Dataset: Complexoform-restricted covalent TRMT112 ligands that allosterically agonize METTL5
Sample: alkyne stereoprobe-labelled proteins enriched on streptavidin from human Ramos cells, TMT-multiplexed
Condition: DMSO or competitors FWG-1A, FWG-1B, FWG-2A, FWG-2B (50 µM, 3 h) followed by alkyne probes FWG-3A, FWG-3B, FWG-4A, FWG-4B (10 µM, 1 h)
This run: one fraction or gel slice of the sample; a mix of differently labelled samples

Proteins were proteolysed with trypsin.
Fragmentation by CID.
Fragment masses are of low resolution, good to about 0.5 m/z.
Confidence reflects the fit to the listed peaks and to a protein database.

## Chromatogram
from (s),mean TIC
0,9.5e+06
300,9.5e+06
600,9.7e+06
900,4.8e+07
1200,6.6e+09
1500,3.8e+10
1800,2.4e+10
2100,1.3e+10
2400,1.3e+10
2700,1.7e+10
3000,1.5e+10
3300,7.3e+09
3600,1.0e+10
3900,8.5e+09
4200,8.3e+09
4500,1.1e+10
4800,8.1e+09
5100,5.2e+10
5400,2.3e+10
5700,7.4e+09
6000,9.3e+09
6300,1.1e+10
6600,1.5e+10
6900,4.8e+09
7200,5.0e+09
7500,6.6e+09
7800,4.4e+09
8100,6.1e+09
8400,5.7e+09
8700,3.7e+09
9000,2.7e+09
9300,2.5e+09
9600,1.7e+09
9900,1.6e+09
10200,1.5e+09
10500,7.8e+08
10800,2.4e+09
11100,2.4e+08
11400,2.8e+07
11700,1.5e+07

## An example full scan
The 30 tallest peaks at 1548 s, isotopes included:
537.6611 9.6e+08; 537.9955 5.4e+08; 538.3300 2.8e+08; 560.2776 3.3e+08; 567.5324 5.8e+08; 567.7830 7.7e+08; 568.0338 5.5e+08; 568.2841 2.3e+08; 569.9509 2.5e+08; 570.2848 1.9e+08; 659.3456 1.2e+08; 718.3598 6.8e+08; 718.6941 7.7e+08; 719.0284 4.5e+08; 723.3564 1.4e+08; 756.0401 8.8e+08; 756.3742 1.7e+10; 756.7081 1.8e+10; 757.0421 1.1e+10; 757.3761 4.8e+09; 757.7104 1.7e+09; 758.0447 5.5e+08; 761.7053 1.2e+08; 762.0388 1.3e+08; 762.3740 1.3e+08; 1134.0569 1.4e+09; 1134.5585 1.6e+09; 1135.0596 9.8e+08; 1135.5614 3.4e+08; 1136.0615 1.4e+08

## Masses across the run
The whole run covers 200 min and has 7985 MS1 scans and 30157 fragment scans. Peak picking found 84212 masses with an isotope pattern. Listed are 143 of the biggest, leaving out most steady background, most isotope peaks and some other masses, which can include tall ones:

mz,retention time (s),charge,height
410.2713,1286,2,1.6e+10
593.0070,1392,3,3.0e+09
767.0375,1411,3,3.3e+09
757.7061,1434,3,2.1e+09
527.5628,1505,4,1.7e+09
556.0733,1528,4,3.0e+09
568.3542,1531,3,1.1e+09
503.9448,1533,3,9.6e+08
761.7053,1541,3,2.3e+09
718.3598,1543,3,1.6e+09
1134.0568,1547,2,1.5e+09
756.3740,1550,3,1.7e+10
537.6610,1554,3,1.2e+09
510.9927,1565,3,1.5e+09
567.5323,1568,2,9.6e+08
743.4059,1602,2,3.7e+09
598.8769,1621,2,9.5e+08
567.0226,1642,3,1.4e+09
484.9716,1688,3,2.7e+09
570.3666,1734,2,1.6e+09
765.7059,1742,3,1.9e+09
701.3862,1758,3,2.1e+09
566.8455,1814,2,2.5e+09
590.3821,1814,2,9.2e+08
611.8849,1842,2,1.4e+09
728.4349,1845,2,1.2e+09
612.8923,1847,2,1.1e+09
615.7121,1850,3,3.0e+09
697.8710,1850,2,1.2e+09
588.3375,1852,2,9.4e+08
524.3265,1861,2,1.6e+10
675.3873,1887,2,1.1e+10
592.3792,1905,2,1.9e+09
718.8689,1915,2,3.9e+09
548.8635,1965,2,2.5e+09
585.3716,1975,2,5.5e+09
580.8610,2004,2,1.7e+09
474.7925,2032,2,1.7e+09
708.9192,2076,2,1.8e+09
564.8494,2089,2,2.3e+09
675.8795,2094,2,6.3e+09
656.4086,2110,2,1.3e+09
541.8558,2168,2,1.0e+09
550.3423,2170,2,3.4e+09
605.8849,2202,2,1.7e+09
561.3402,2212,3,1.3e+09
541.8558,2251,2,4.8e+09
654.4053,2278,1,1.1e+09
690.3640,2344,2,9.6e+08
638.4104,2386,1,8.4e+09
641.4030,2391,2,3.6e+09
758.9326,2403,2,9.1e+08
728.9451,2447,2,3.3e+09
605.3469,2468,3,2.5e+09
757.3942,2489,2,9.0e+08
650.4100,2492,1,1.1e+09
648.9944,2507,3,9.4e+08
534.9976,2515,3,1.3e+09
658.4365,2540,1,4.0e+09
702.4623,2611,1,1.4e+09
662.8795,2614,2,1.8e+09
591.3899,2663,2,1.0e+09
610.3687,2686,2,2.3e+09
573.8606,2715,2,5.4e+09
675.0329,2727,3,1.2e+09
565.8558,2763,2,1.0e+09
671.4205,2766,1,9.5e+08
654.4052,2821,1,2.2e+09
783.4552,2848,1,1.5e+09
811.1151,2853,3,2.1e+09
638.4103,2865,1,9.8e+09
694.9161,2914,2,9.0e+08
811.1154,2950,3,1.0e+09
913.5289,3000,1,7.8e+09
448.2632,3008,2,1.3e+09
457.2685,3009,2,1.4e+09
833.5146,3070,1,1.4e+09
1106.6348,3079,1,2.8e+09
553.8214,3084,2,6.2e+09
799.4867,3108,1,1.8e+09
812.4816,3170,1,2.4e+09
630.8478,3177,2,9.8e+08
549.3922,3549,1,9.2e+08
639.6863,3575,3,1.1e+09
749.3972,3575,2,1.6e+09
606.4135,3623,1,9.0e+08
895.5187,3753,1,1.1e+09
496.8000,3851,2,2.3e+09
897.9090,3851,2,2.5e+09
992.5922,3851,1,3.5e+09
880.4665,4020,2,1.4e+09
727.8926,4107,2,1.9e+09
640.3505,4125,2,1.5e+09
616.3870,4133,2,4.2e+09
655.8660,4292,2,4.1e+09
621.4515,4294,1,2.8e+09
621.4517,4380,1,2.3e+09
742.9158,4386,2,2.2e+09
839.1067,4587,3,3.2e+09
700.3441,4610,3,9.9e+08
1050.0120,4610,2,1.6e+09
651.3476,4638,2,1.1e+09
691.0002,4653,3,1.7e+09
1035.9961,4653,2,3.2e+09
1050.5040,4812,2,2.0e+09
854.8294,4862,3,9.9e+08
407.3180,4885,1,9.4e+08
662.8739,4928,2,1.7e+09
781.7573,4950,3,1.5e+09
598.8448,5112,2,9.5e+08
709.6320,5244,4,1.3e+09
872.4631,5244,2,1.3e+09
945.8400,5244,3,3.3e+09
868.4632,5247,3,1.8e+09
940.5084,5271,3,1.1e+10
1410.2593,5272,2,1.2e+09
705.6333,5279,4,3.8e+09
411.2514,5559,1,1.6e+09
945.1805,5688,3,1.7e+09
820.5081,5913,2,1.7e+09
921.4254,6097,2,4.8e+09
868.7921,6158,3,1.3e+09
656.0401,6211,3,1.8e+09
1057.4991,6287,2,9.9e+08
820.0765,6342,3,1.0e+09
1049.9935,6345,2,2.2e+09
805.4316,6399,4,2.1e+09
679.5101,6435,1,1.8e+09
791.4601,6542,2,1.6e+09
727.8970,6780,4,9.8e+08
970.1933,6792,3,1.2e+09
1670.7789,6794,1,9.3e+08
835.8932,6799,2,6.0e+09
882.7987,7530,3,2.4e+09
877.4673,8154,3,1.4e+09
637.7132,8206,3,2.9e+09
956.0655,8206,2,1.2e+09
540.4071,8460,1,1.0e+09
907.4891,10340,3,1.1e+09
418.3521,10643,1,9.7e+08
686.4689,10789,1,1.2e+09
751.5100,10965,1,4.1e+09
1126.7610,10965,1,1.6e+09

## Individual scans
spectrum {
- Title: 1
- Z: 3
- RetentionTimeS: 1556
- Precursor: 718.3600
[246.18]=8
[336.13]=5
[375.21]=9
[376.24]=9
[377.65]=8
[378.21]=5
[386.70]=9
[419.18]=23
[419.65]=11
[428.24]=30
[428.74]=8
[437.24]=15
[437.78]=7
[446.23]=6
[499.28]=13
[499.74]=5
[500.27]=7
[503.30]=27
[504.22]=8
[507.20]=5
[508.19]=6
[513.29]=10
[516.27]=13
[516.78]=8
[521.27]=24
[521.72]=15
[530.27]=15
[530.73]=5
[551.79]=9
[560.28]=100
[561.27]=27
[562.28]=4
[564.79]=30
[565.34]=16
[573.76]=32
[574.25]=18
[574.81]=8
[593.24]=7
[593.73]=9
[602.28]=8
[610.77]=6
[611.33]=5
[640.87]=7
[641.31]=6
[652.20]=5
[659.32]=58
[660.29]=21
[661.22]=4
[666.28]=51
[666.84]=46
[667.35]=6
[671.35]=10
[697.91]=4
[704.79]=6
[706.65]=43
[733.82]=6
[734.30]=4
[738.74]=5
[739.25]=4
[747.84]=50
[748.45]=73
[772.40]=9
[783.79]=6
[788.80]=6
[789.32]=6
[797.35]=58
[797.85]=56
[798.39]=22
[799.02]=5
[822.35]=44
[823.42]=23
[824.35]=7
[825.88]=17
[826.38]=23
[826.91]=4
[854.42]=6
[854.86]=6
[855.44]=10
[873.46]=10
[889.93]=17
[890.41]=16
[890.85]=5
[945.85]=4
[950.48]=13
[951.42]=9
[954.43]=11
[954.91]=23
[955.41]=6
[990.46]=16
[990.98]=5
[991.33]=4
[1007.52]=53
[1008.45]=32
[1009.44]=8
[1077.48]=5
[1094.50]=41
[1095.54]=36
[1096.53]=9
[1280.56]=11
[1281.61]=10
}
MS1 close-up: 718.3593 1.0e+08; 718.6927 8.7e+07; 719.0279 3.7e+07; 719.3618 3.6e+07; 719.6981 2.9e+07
Peak annotations: 246.18 is y2 +AR | 375.21 is y3 +E | 446.23 is y4 +A | 503.30 is y5 +G | 560.28 is y6 +G | 659.32 is y7 +V | 822.35 is y8 +Y | 950.48 is y9 +Q | 1007.52 is y10 +G | 1094.50 is y11 +S | 1280.56 is y12 +W | 640.87 is y12(2+) | 376.24 is b1 +[+304.2071]-A | 513.29 is b2 +H | 671.35 is b4 +SA | 772.40 is b5 +T | 386.70 is b5(2+) | 873.46 is b6 +T | 437.24 is b6(2+) | 530.27 is b7(2+) +W | 573.76 is b8(2+) +S | 602.28 is b9(2+) +G | 666.28 is b10(2+) +Q | 747.84 is b11(2+) +Y | 797.35 is b12(2+) +V | 826.38 is b13(2+) +G | 854.42 is b14(2+) +G | 890.41 is b15(2+) +A | 954.91 is b16(2+) +E | 428.24 is y4-H2O | 1077.48 is y11-NH3 | 855.44 is b6-H2O | 990.46 is b17(2+) or y10-NH3 | 561.27 is y6 13C | 660.29 is y7 13C | 823.42 is y8 13C | 951.42 is y9 13C | 1008.45 is y10 13C | 1281.61 is y12 13C
Proposed peptide: [+304.2071]-AHSATTWSGQYVGGAEAR (99%)
Protein: Streptavidin (P22629, Streptomyces avidinii), a common contaminant

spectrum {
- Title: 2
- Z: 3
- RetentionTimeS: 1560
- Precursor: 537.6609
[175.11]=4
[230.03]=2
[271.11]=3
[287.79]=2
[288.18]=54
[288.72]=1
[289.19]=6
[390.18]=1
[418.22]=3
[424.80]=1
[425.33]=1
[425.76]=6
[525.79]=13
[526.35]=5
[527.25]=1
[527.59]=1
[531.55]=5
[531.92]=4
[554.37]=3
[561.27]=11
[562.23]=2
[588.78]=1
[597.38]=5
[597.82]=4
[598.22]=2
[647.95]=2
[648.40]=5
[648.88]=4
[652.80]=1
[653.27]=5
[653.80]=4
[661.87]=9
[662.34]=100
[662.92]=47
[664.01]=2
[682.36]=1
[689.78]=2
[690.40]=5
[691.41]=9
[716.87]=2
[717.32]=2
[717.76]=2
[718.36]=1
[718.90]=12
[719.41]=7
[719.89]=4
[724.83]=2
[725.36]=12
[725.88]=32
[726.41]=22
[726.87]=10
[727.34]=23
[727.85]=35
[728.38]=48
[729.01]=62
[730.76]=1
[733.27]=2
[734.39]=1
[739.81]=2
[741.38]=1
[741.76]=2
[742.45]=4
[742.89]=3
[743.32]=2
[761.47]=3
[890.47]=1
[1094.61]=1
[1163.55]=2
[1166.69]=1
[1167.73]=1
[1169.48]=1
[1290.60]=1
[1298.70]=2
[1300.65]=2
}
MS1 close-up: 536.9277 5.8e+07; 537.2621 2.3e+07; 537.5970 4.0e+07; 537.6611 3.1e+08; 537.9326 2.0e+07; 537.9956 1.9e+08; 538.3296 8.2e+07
Peak annotations: 175.11 is y1 +R | 288.18 is y2 +I | 561.27 is y5 +GSE | 690.40 is y6 +E | 761.47 is y7 +A | 597.38 is y8(2+) +K[+304.2071] | 418.22 is b1 +[+304.2071]-L | 425.76 is b2(2+) +K[+304.2071] | 525.79 is b4(2+) +AE | 554.37 is b5(2+) +G | 662.34 is b7(2+) +SE | 718.90 is b8(2+) +I | 271.11 is y2-NH3 | 531.92 is prec-H2O(3+) | 562.23 is y5 13C
Proposed peptide: [+304.2071]-LK[+304.2071]AEGSEIR (99%)
Protein: Protein disulfide-isomerase (P4HB, P07237)

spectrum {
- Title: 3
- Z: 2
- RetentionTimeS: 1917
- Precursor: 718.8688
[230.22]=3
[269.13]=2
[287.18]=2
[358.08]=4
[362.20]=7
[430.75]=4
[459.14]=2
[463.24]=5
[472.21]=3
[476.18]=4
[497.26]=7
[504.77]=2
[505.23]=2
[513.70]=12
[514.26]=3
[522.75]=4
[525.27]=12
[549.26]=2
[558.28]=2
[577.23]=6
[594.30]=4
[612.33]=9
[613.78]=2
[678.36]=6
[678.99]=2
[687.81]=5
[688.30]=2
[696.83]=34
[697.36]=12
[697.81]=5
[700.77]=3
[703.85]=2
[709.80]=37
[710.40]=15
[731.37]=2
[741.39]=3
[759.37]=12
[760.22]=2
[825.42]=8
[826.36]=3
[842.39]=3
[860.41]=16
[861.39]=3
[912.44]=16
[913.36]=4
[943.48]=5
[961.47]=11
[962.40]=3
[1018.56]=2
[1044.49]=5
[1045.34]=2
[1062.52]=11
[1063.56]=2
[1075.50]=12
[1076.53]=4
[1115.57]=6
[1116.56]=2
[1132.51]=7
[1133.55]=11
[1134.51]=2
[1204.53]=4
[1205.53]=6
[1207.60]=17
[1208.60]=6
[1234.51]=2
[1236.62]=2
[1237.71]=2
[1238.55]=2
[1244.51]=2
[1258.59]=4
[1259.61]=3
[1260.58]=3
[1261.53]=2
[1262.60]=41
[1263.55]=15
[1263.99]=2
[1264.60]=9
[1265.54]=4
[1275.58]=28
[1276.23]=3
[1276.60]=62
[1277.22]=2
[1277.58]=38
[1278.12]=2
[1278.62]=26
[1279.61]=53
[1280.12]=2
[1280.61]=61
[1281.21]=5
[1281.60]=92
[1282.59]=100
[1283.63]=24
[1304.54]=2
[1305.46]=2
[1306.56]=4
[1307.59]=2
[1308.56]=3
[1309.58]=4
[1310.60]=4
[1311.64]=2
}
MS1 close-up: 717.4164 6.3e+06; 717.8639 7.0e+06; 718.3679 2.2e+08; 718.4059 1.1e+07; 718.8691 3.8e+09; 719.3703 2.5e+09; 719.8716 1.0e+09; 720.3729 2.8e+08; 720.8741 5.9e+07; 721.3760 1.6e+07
Peak annotations: 476.18 is y4 | 577.23 is y5 +T | 678.36 is y6 +T | 825.42 is y7 +F | 912.44 is y8 +S | 1075.50 is y9 +Y | 362.20 is b1 +[+304.2071]-G | 525.27 is b2 +Y | 612.33 is b3 +S | 759.37 is b4 +F | 860.41 is b5 +T | 961.47 is b6 +T | 1062.52 is b7 +T | 1133.55 is b8 +A | 1262.60 is b9 +E | 287.18 is y2-NH3 | 594.30 is b3-H2O | 741.39 is b4-H2O | 842.39 is b5-H2O | 943.48 is b6-H2O | 1044.49 is b7-H2O | 1115.57 is b8-H2O | 497.26 is a2 | 731.37 is a4 | 709.80 is prec-H2O(2+) | 760.22 is b4 13C | 826.36 is y7 13C | 861.39 is b5 13C | 913.36 is y8 13C | 962.40 is b6 13C | 1045.34 is b7-H2O 13C | 1063.56 is b7 13C | 1076.53 is y9 13C | 1134.51 is b8 13C | 1263.55 is b9 13C
Proposed peptide: [+304.2071]-GYSFTTTAER (99%)
Protein: Actin, cytoplasmic 2 (ACTG1, P63261) (or a close relative)

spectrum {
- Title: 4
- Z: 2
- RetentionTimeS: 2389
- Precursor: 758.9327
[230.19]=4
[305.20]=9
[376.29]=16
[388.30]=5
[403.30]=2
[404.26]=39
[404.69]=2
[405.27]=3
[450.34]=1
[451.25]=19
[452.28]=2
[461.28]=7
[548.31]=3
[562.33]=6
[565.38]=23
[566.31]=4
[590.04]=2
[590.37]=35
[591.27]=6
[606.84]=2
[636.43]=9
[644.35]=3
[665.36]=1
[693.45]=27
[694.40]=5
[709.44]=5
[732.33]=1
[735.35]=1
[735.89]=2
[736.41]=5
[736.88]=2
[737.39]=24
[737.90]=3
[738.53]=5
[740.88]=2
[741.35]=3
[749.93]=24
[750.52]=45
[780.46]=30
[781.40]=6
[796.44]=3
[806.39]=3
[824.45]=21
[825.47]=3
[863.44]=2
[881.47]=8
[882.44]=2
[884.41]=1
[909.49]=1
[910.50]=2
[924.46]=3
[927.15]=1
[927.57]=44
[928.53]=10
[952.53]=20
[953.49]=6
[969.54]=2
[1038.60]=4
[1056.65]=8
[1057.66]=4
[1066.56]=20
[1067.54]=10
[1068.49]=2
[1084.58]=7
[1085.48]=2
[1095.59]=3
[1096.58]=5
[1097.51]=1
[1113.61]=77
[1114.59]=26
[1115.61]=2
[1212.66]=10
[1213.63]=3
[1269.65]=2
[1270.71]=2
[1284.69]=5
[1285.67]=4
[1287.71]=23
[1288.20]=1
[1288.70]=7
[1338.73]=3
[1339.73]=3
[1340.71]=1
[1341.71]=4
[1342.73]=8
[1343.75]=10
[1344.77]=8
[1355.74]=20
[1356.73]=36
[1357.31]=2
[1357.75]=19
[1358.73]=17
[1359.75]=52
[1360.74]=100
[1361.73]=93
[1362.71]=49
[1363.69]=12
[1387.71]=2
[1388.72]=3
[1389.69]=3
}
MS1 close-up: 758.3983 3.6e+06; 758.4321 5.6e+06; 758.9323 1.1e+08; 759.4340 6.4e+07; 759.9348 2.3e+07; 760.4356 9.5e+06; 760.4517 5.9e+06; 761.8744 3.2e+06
Peak annotations: 451.25 is y1 +K[+304.2071] | 565.38 is y2 +N | 636.43 is y3 +A | 693.45 is y4 +G | 780.46 is y5 +S | 927.57 is y6 +F | 1056.65 is y7 +E | 1113.61 is y8 +G | 404.26 is b1 +[+304.2071]-V | 461.28 is b2 +G | 590.37 is b3 +E | 737.39 is b4 +F | 824.45 is b5 +S | 881.47 is b6 +G | 952.53 is b7 +A | 1066.56 is b8 +N | 910.50 is y6-NH3 | 1095.59 is y8-H2O | 1096.58 is y8-NH3 | 806.39 is b5-H2O | 863.44 is b6-H2O | 376.29 is a1 | 562.33 is a3 | 709.44 is a4 | 796.44 is a5 | 749.93 is prec-H2O(2+) | 452.28 is y1 13C | 566.31 is y2 13C | 591.27 is b3 13C | 694.40 is y4 13C | 781.40 is y5 13C | 825.47 is b5 13C | 882.44 is b6 13C | 928.53 is y6 13C | 953.49 is b7 13C | 1057.66 is y7 13C | 1067.54 is b8 13C | 1097.51 is y8-NH3 13C | 1114.59 is y8 13C
Proposed peptide: [+304.2071]-VGEFSGANK[+304.2071] (99%)
Protein: Thioredoxin (TXN, P10599)

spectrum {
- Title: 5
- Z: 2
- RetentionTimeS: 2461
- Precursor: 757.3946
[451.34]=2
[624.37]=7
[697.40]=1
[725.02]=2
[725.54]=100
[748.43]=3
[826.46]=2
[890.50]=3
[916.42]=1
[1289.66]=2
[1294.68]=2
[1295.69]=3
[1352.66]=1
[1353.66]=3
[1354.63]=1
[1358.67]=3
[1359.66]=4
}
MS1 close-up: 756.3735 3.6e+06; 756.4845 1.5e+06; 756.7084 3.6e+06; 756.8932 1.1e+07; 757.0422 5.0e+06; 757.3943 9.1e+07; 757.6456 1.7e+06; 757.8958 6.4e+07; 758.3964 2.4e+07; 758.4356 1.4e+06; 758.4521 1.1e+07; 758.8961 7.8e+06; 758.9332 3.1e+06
Peak annotations: 451.34 is y1 +K[+304.2071] | 890.50 is y4 +EYM[+15.9949] | 624.37 is b3 +[+304.2071]-GFD | 916.42 is b5 +EY | 725.54 is a4 | 748.43 is prec-H2O(2+)
Proposed peptide: [+304.2071]-GFDEYM[+15.9949]K[+304.2071] (90%)
Protein: Fatty acid-binding protein 5 (FABP5, Q01469)

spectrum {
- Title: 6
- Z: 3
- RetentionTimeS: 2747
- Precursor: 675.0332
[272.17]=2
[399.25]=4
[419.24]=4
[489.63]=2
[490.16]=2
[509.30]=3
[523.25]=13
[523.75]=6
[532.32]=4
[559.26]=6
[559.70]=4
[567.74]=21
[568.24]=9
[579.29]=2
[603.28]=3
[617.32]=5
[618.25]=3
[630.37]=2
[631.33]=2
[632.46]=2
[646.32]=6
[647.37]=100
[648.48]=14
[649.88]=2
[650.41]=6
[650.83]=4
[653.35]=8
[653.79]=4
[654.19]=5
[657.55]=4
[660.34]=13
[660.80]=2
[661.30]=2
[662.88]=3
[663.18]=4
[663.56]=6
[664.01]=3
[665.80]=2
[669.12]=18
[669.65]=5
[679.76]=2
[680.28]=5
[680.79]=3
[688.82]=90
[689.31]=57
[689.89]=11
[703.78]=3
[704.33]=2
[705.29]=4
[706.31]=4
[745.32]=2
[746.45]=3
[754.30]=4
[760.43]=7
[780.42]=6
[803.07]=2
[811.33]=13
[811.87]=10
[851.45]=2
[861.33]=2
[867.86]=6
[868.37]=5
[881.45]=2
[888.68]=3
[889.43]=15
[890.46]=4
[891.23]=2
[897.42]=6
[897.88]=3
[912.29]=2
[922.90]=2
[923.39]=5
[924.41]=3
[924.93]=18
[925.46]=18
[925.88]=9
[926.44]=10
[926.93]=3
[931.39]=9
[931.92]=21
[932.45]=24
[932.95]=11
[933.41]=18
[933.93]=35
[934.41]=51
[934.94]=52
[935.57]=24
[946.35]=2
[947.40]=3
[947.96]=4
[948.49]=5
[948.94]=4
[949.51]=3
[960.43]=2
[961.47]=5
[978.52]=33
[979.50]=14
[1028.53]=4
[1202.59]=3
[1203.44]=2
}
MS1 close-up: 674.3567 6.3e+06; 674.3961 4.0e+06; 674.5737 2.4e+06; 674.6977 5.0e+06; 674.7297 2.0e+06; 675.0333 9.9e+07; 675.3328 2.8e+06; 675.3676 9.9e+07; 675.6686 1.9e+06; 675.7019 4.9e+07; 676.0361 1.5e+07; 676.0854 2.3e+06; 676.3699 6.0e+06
Peak annotations: 617.32 is y5 | 780.42 is y6 +Y | 881.45 is y7 +T | 978.52 is y8 +P | 567.74 is y9(2+) +R | 632.46 is y10(2+) +E | 688.82 is y11(2+) +I | 419.24 is b1 +[+304.2071]-N | 532.32 is b2 +L | 647.37 is b3 +D | 760.43 is b4 +I | 889.43 is b5 +E | 523.25 is b6(2+) +R | 811.33 is b11(2+) | 924.93 is b13(2+) +LN | 669.12 is prec-H2O(3+) | 618.25 is y5 13C | 648.48 is b3 13C | 890.46 is b5 13C | 979.50 is y8 13C
Proposed peptide: [+304.2071]-NLDIERPTYTNLNR (99%)
Protein: Tubulin alpha-1B chain (TUBA1B, P68363) (or a close relative)

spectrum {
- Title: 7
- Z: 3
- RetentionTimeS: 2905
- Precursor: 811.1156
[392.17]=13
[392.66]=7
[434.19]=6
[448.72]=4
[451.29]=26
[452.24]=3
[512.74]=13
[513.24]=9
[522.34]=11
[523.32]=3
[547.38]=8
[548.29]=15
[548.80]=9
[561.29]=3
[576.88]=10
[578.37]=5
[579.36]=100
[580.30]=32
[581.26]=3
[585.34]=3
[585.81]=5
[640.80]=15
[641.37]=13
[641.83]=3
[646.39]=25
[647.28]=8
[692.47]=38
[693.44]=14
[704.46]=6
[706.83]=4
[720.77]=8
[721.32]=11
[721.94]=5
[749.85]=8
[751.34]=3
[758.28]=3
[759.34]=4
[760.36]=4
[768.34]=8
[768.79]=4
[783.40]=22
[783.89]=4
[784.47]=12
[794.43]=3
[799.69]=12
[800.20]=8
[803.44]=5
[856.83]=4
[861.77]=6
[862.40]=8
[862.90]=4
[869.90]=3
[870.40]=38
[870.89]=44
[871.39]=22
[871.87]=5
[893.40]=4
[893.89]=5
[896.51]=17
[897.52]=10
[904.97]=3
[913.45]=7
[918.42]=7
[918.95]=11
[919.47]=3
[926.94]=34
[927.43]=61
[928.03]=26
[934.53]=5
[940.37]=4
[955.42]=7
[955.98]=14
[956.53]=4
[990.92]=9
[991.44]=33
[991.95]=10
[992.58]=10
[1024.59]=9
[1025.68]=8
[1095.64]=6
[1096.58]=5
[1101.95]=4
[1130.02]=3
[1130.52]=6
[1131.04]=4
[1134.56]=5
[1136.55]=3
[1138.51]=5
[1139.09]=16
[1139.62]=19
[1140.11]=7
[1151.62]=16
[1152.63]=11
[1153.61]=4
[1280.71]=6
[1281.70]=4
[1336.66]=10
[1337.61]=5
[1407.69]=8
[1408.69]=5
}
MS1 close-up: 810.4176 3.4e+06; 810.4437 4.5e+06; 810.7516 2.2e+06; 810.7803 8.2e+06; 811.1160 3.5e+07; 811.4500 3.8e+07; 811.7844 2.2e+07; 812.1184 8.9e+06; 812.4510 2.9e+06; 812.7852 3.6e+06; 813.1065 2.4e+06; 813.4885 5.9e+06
Peak annotations: 451.29 is y1 +K[+304.2071] | 522.34 is y2 +A | 579.36 is y3 +G | 692.47 is y4 +I | 934.53 is y6 +NQ | 1151.62 is y8 +C[+57.0215]G | 1336.66 is y10 +GQ | 1407.69 is y11 +A | 704.46 is y11(2+) | 768.34 is y12(2+) +Q | 434.19 is b1 +[+304.2071]-E | 547.38 is b2 +I | 646.39 is b3 +V | 783.40 is b4 +H | 392.17 is b4(2+) | 896.51 is b5 +I | 448.72 is b5(2+) | 1024.59 is b6 +Q | 512.74 is b6(2+) | 1095.64 is b7 +A | 548.29 is b7(2+) | 1280.71 is b9 +GQ | 721.32 is b10(2+) +C[+57.0215] | 870.89 is b13(2+) +GNQ | 927.43 is b14(2+) +I | 955.98 is b15(2+) +G | 803.44 is y5-NH3 | 640.80 is b9(2+) or y9(2+) | 991.44 is y7 or b16(2+) | 452.24 is y1 13C | 523.32 is y2 13C | 580.30 is y3 13C | 647.28 is b3 13C | 693.44 is y4 13C | 897.52 is b5 13C | 1096.58 is b7 13C | 1281.70 is b9 13C | 1337.61 is y10 13C | 1408.69 is y11 13C
Proposed peptide: [+304.2071]-EIVHIQAGQC[+57.0215]GNQIGAK[+304.2071] (50%); or [+304.2071]-EIVHLQAGQC[+57.0215]GNQIGAK[+304.2071] (50%)
Leucine and isoleucine cannot be told apart here.
Protein: Tubulin beta chain (TUBB, P07437) (or a close relative)

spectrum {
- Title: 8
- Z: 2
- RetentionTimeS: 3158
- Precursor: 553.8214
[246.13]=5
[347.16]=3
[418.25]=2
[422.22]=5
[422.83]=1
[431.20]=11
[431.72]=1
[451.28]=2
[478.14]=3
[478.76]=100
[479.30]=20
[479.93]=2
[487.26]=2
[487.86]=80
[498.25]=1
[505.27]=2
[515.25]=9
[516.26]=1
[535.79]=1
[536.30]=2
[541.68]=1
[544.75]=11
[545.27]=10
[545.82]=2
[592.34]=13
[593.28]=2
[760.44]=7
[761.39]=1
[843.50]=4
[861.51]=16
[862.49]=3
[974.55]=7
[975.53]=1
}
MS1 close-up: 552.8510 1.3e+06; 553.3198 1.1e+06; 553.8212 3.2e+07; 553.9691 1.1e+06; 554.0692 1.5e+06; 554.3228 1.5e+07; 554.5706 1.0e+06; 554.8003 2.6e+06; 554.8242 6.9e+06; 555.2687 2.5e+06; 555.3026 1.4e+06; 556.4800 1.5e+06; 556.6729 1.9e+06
Peak annotations: 246.13 is y2 +LN | 347.16 is y3 +T | 515.25 is y5 +PA | 505.27 is b2 +[+304.2071]-LS | 592.34 is b3 +S | 760.44 is b5 +PA | 861.51 is b6 +T | 974.55 is b7 +L | 487.26 is b2-H2O | 843.50 is b6-H2O | 544.75 is prec-H2O(2+) | 516.26 is y5 13C | 593.28 is b3 13C | 761.39 is b5 13C | 862.49 is b6 13C | 975.53 is b7 13C
Proposed peptide: [+304.2071]-LSSPATLN (99%)
Protein: Trypsin (P00761, Sus scrofa), a common contaminant

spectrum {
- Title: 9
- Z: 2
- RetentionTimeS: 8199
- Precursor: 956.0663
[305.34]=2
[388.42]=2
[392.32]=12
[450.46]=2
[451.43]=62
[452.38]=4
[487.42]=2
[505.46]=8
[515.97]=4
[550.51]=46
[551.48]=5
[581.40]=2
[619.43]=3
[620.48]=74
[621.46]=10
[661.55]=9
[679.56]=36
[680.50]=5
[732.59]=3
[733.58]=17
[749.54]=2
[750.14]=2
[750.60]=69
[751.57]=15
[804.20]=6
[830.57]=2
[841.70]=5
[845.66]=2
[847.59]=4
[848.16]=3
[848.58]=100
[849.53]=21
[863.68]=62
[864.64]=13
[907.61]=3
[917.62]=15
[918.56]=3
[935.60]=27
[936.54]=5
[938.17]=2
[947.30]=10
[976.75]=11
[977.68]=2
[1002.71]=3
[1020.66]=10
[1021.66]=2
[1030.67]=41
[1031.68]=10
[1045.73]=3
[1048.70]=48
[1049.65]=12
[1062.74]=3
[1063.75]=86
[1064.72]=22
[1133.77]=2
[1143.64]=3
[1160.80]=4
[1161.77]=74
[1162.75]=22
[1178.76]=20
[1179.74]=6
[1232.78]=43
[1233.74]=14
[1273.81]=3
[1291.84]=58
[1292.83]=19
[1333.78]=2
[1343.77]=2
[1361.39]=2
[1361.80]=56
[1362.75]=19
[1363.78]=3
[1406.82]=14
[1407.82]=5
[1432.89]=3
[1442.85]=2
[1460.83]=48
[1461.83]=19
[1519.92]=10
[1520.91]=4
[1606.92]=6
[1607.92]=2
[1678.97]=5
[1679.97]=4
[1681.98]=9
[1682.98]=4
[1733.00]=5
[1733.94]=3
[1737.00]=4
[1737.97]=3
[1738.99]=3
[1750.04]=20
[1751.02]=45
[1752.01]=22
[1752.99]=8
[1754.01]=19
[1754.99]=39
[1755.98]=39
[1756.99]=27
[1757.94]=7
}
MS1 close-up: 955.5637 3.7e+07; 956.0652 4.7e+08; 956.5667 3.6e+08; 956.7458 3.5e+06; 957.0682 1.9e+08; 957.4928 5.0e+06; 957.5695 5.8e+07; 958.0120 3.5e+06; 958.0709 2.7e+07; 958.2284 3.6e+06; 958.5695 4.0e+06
Peak annotations: 451.43 is y1 +K[+304.2071] | 550.51 is y2 +V | 679.56 is y3 +E | 750.60 is y4 +A | 863.68 is y5 +I | 976.75 is y6 +I | 1063.75 is y7 +S | 1178.76 is y8 +D | 1291.84 is y9 +L | 1406.82 is y10 +D | 1519.92 is y11 +L | 392.32 is b1 +[+304.2071]-S | 505.46 is b2 +L | 620.48 is b3 +D | 733.58 is b4 +L | 848.58 is b5 +D | 935.60 is b6 +S | 1048.70 is b7 +I | 1161.77 is b8 +I | 1232.78 is b9 +A | 1361.80 is b10 +E | 1460.83 is b11 +V | 661.55 is y3-H2O | 732.59 is y4-H2O | 845.66 is y5-H2O | 1045.73 is y7-H2O | 1160.80 is y8-H2O | 1273.81 is y9-H2O | 487.42 is b2-H2O | 830.57 is b5-H2O | 917.62 is b6-H2O | 1030.67 is b7-H2O | 1343.77 is b10-H2O | 1442.85 is b11-H2O | 907.61 is a6 | 1020.66 is a7 | 1133.77 is a8 | 1432.89 is a11 | 947.30 is prec-H2O(2+) | 452.38 is y1 13C | 551.48 is y2 13C | 621.46 is b3 13C | 680.50 is y3 13C | 751.57 is y4 13C | 849.53 is b5 13C | 864.64 is y5 13C | 918.56 is b6-H2O 13C | 936.54 is b6 13C | 977.68 is y6 13C | 1031.68 is b7-H2O 13C | 1049.65 is b7 13C | 1064.72 is y7 13C | 1162.75 is b8 13C | 1179.74 is y8 13C | 1233.74 is b9 13C | 1292.83 is y9 13C | 1362.75 is b10 13C | 1407.82 is y10 13C | 1461.83 is b11 13C | 1520.91 is y11 13C
Proposed peptide: [+304.2071]-SLDLDSIIAEVK[+304.2071] (99%)
Protein: Keratin, type II cytoskeletal 1 (KRT1, P04264) (or a close relative), a common contaminant

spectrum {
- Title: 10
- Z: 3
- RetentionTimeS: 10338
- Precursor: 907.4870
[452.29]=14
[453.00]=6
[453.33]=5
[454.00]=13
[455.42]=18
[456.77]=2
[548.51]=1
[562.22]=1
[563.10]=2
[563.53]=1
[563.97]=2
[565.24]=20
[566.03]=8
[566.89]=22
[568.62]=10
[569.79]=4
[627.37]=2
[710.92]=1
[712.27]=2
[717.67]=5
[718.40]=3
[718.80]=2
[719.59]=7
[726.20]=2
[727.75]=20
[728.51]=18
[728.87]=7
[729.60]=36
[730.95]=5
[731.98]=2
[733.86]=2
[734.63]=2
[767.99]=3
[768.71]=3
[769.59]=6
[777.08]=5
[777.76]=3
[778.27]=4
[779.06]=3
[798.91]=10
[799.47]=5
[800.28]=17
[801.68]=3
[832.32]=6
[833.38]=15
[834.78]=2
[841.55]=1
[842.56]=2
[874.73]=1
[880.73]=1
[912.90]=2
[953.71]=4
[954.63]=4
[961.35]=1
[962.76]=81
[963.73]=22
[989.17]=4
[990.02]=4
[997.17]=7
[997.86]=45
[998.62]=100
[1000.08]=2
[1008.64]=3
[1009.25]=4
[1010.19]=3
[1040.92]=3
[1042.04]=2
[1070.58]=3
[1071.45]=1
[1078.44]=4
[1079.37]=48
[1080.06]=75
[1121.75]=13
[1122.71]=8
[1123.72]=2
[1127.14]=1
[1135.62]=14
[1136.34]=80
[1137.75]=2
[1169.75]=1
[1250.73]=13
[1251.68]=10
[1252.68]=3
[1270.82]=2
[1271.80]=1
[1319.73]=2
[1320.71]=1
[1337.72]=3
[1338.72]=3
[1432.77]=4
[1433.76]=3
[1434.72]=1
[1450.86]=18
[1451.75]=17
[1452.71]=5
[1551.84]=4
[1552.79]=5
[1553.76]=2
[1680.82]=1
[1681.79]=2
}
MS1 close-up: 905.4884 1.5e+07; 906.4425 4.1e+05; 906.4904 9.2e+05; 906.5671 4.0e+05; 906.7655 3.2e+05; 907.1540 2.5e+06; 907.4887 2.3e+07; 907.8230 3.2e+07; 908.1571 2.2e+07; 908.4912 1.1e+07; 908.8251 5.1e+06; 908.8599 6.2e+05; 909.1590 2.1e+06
Peak annotations: 1008.64 is b6 | 1121.75 is b7 +I | 1250.73 is b8 +E | 1337.72 is b9 +S | 1450.86 is b10 +L | 1551.84 is b11 +T | 997.86 is b15(2+) | 1079.37 is b16(2+) +Y | 1135.62 is b17(2+) +L | 727.75 is y3 or y10-NH3(2+) | 1122.71 is b7 13C | 1251.68 is b8 13C | 1338.72 is b9 13C | 1451.75 is b10 13C | 1552.79 is b11 13C
Proposed peptide: [+304.2071]-ADLEM[+15.9949]QIESLTEELAYLK[+304.2071] (90%)
Protein: Keratin, type I cytoskeletal 10 (KRT10, P13645) (or a close relative), a common contaminant

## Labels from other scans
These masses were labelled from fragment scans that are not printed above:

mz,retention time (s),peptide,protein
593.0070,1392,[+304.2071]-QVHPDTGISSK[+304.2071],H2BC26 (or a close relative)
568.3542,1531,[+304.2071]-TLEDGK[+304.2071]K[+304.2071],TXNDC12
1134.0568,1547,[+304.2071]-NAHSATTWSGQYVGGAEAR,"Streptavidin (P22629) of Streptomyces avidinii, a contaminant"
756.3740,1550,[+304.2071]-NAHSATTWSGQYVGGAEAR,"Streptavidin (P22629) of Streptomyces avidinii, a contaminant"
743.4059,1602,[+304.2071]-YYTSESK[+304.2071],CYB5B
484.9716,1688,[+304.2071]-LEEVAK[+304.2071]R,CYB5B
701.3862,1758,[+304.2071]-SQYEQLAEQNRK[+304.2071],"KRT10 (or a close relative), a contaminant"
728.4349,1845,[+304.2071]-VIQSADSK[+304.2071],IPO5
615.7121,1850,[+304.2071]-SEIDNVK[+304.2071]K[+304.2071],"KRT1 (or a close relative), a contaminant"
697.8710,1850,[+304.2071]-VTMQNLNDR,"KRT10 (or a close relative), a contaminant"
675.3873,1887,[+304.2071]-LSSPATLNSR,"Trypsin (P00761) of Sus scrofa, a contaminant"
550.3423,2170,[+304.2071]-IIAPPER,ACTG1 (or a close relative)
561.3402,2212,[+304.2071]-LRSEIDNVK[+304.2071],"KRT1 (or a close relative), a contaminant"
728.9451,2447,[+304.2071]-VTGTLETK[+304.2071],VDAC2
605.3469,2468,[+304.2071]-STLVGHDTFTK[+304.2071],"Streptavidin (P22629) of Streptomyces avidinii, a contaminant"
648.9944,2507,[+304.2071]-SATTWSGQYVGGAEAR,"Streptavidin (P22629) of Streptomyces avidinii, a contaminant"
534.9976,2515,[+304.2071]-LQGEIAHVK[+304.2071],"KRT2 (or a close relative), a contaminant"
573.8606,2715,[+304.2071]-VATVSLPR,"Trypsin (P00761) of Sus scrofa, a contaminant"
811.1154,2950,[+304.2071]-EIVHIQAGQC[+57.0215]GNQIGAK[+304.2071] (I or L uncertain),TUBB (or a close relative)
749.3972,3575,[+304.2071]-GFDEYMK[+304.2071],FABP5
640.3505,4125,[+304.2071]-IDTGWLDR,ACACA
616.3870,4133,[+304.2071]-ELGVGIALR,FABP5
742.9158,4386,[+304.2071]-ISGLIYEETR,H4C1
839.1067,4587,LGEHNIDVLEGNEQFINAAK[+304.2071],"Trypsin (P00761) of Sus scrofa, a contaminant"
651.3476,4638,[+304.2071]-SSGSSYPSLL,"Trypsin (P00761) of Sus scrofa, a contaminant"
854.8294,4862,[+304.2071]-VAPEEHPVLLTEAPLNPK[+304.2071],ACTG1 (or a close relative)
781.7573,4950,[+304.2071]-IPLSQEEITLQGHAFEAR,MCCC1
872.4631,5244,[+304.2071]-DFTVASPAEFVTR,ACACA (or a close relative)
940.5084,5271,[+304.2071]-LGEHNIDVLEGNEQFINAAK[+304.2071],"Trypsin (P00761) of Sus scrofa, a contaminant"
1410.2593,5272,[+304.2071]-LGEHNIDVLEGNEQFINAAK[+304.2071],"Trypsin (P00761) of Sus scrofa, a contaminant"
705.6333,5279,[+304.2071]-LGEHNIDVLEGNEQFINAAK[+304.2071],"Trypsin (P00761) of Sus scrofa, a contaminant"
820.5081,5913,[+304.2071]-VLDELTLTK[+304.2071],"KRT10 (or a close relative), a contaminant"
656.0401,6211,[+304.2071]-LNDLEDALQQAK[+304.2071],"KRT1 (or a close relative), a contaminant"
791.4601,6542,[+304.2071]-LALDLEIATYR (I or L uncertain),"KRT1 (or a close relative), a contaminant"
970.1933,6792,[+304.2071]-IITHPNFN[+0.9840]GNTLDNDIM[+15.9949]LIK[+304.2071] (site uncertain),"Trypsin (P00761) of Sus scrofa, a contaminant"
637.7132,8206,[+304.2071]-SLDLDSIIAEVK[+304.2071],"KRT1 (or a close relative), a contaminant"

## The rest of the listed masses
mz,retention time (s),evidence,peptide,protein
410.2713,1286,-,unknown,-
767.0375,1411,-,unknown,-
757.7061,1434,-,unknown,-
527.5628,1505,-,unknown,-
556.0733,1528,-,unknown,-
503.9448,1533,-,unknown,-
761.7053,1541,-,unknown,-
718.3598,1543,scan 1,[+304.2071]-AHSATTWSGQYVGGAEAR,"Streptavidin (P22629) of Streptomyces avidinii, a contaminant"
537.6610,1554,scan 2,[+304.2071]-LK[+304.2071]AEGSEIR,P4HB
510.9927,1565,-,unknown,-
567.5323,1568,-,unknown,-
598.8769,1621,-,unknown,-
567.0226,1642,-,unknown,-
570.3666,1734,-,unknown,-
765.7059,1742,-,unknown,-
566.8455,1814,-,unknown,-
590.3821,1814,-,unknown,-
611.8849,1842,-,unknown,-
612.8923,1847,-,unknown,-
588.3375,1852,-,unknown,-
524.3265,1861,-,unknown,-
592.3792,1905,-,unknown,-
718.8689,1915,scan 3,[+304.2071]-GYSFTTTAER,ACTG1 (or a close relative)
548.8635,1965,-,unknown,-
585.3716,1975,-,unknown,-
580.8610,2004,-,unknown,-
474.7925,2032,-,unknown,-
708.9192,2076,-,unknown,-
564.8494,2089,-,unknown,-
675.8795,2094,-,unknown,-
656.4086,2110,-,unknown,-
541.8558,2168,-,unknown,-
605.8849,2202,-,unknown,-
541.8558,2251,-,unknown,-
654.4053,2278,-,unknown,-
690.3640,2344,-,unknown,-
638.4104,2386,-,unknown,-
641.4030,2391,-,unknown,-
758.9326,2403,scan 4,[+304.2071]-VGEFSGANK[+304.2071],TXN
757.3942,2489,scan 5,[+304.2071]-GFDEYM[+15.9949]K[+304.2071],FABP5
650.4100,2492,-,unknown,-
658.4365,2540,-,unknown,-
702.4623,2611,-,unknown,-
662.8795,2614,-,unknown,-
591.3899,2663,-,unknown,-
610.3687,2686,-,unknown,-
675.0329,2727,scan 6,[+304.2071]-NLDIERPTYTNLNR,TUBA1B (or a close relative)
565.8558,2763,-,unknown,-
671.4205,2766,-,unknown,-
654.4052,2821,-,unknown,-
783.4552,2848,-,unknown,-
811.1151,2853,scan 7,[+304.2071]-EIVHIQAGQC[+57.0215]GNQIGAK[+304.2071] (I or L uncertain),TUBB (or a close relative)
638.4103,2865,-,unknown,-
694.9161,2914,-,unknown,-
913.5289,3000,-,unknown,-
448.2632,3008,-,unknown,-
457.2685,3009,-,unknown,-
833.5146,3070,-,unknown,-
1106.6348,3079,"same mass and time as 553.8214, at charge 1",[+304.2071]-LSSPATLN,"Trypsin (P00761) of Sus scrofa, a contaminant"
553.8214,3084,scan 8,[+304.2071]-LSSPATLN,"Trypsin (P00761) of Sus scrofa, a contaminant"
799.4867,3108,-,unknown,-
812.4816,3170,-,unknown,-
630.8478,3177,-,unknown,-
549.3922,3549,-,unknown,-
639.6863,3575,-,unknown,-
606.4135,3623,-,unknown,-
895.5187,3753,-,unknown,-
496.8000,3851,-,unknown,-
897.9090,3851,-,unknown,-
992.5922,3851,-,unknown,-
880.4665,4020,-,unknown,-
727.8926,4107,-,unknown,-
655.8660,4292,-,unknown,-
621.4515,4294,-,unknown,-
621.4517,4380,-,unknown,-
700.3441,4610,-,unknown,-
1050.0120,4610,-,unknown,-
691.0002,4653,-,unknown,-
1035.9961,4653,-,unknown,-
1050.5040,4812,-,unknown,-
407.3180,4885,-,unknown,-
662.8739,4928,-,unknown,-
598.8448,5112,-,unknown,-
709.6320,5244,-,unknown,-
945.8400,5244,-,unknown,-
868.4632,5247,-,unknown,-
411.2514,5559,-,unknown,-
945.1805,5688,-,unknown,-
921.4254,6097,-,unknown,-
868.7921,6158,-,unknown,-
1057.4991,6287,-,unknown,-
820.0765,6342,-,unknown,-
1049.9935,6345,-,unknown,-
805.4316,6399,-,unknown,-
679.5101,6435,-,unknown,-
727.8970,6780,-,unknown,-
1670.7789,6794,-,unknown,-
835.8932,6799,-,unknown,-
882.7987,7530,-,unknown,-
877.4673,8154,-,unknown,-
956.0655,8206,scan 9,[+304.2071]-SLDLDSIIAEVK[+304.2071],"KRT1 (or a close relative), a contaminant"
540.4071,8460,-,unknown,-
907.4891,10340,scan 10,[+304.2071]-ADLEM[+15.9949]QIESLTEELAYLK[+304.2071],"KRT10 (or a close relative), a contaminant"
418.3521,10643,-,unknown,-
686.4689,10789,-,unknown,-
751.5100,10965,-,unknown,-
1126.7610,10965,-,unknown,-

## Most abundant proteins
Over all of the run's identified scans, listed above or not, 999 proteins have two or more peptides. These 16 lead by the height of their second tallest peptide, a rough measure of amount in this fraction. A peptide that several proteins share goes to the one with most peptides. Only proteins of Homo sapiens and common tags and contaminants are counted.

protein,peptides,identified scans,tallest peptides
"Trypsin (P00761, Sus scrofa), a common contaminant",22,136,1.1e+10 6.2e+09 5.4e+09
"Actin, cytoplasmic 2 (ACTG1, P63261) (or a close relative)",17,53,3.9e+09 3.4e+09 9.9e+08
"Keratin, type II cytoskeletal 1 (KRT1, P04264), a common contaminant",41,100,3.0e+09 2.9e+09 1.8e+09
"Cytochrome b5 type B (CYB5B, O43169)",6,13,3.7e+09 2.7e+09 3.1e+07
"Streptavidin (P22629, Streptomyces avidinii), a common contaminant",21,118,1.7e+10 2.5e+09 1.6e+09
"Keratin, type I cytoskeletal 10 (KRT10, P13645), a common contaminant",25,82,3.0e+09 2.1e+09 1.7e+09
"Fatty acid-binding protein 5 (FABP5, Q01469)",11,42,4.2e+09 1.6e+09 4.1e+08
"Acetyl-CoA carboxylase 1 (ACACA, Q13085)",67,144,1.5e+09 1.3e+09 4.9e+08
"Keratin, type II cytoskeletal 2 epidermal (KRT2, P35908), a common contaminant",22,54,1.5e+09 1.3e+09 7.9e+08
"Importin-5 (IPO5, O00410)",19,44,1.2e+09 1.1e+09 3.7e+08
"Tubulin alpha-1B chain (TUBA1B, P68363) (or a close relative)",12,39,1.2e+09 1.0e+09 3.6e+08
"Protein disulfide-isomerase (P4HB, P07237)",9,18,1.2e+09 7.4e+08 6.0e+08
"Peroxiredoxin-1 (PRDX1, Q06830)",6,14,1.1e+09 5.0e+08 3.3e+08
"Methylcrotonoyl-CoA carboxylase subunit alpha, mitochondrial (MCCC1, Q96RQ3)",24,80,1.5e+09 4.7e+08 4.6e+08
"D-3-phosphoglycerate dehydrogenase (PHGDH, O43175)",15,37,5.0e+08 4.6e+08 3.6e+08
"Tubulin beta chain (TUBB, P07437)",25,81,2.1e+09 4.5e+08 3.7e+08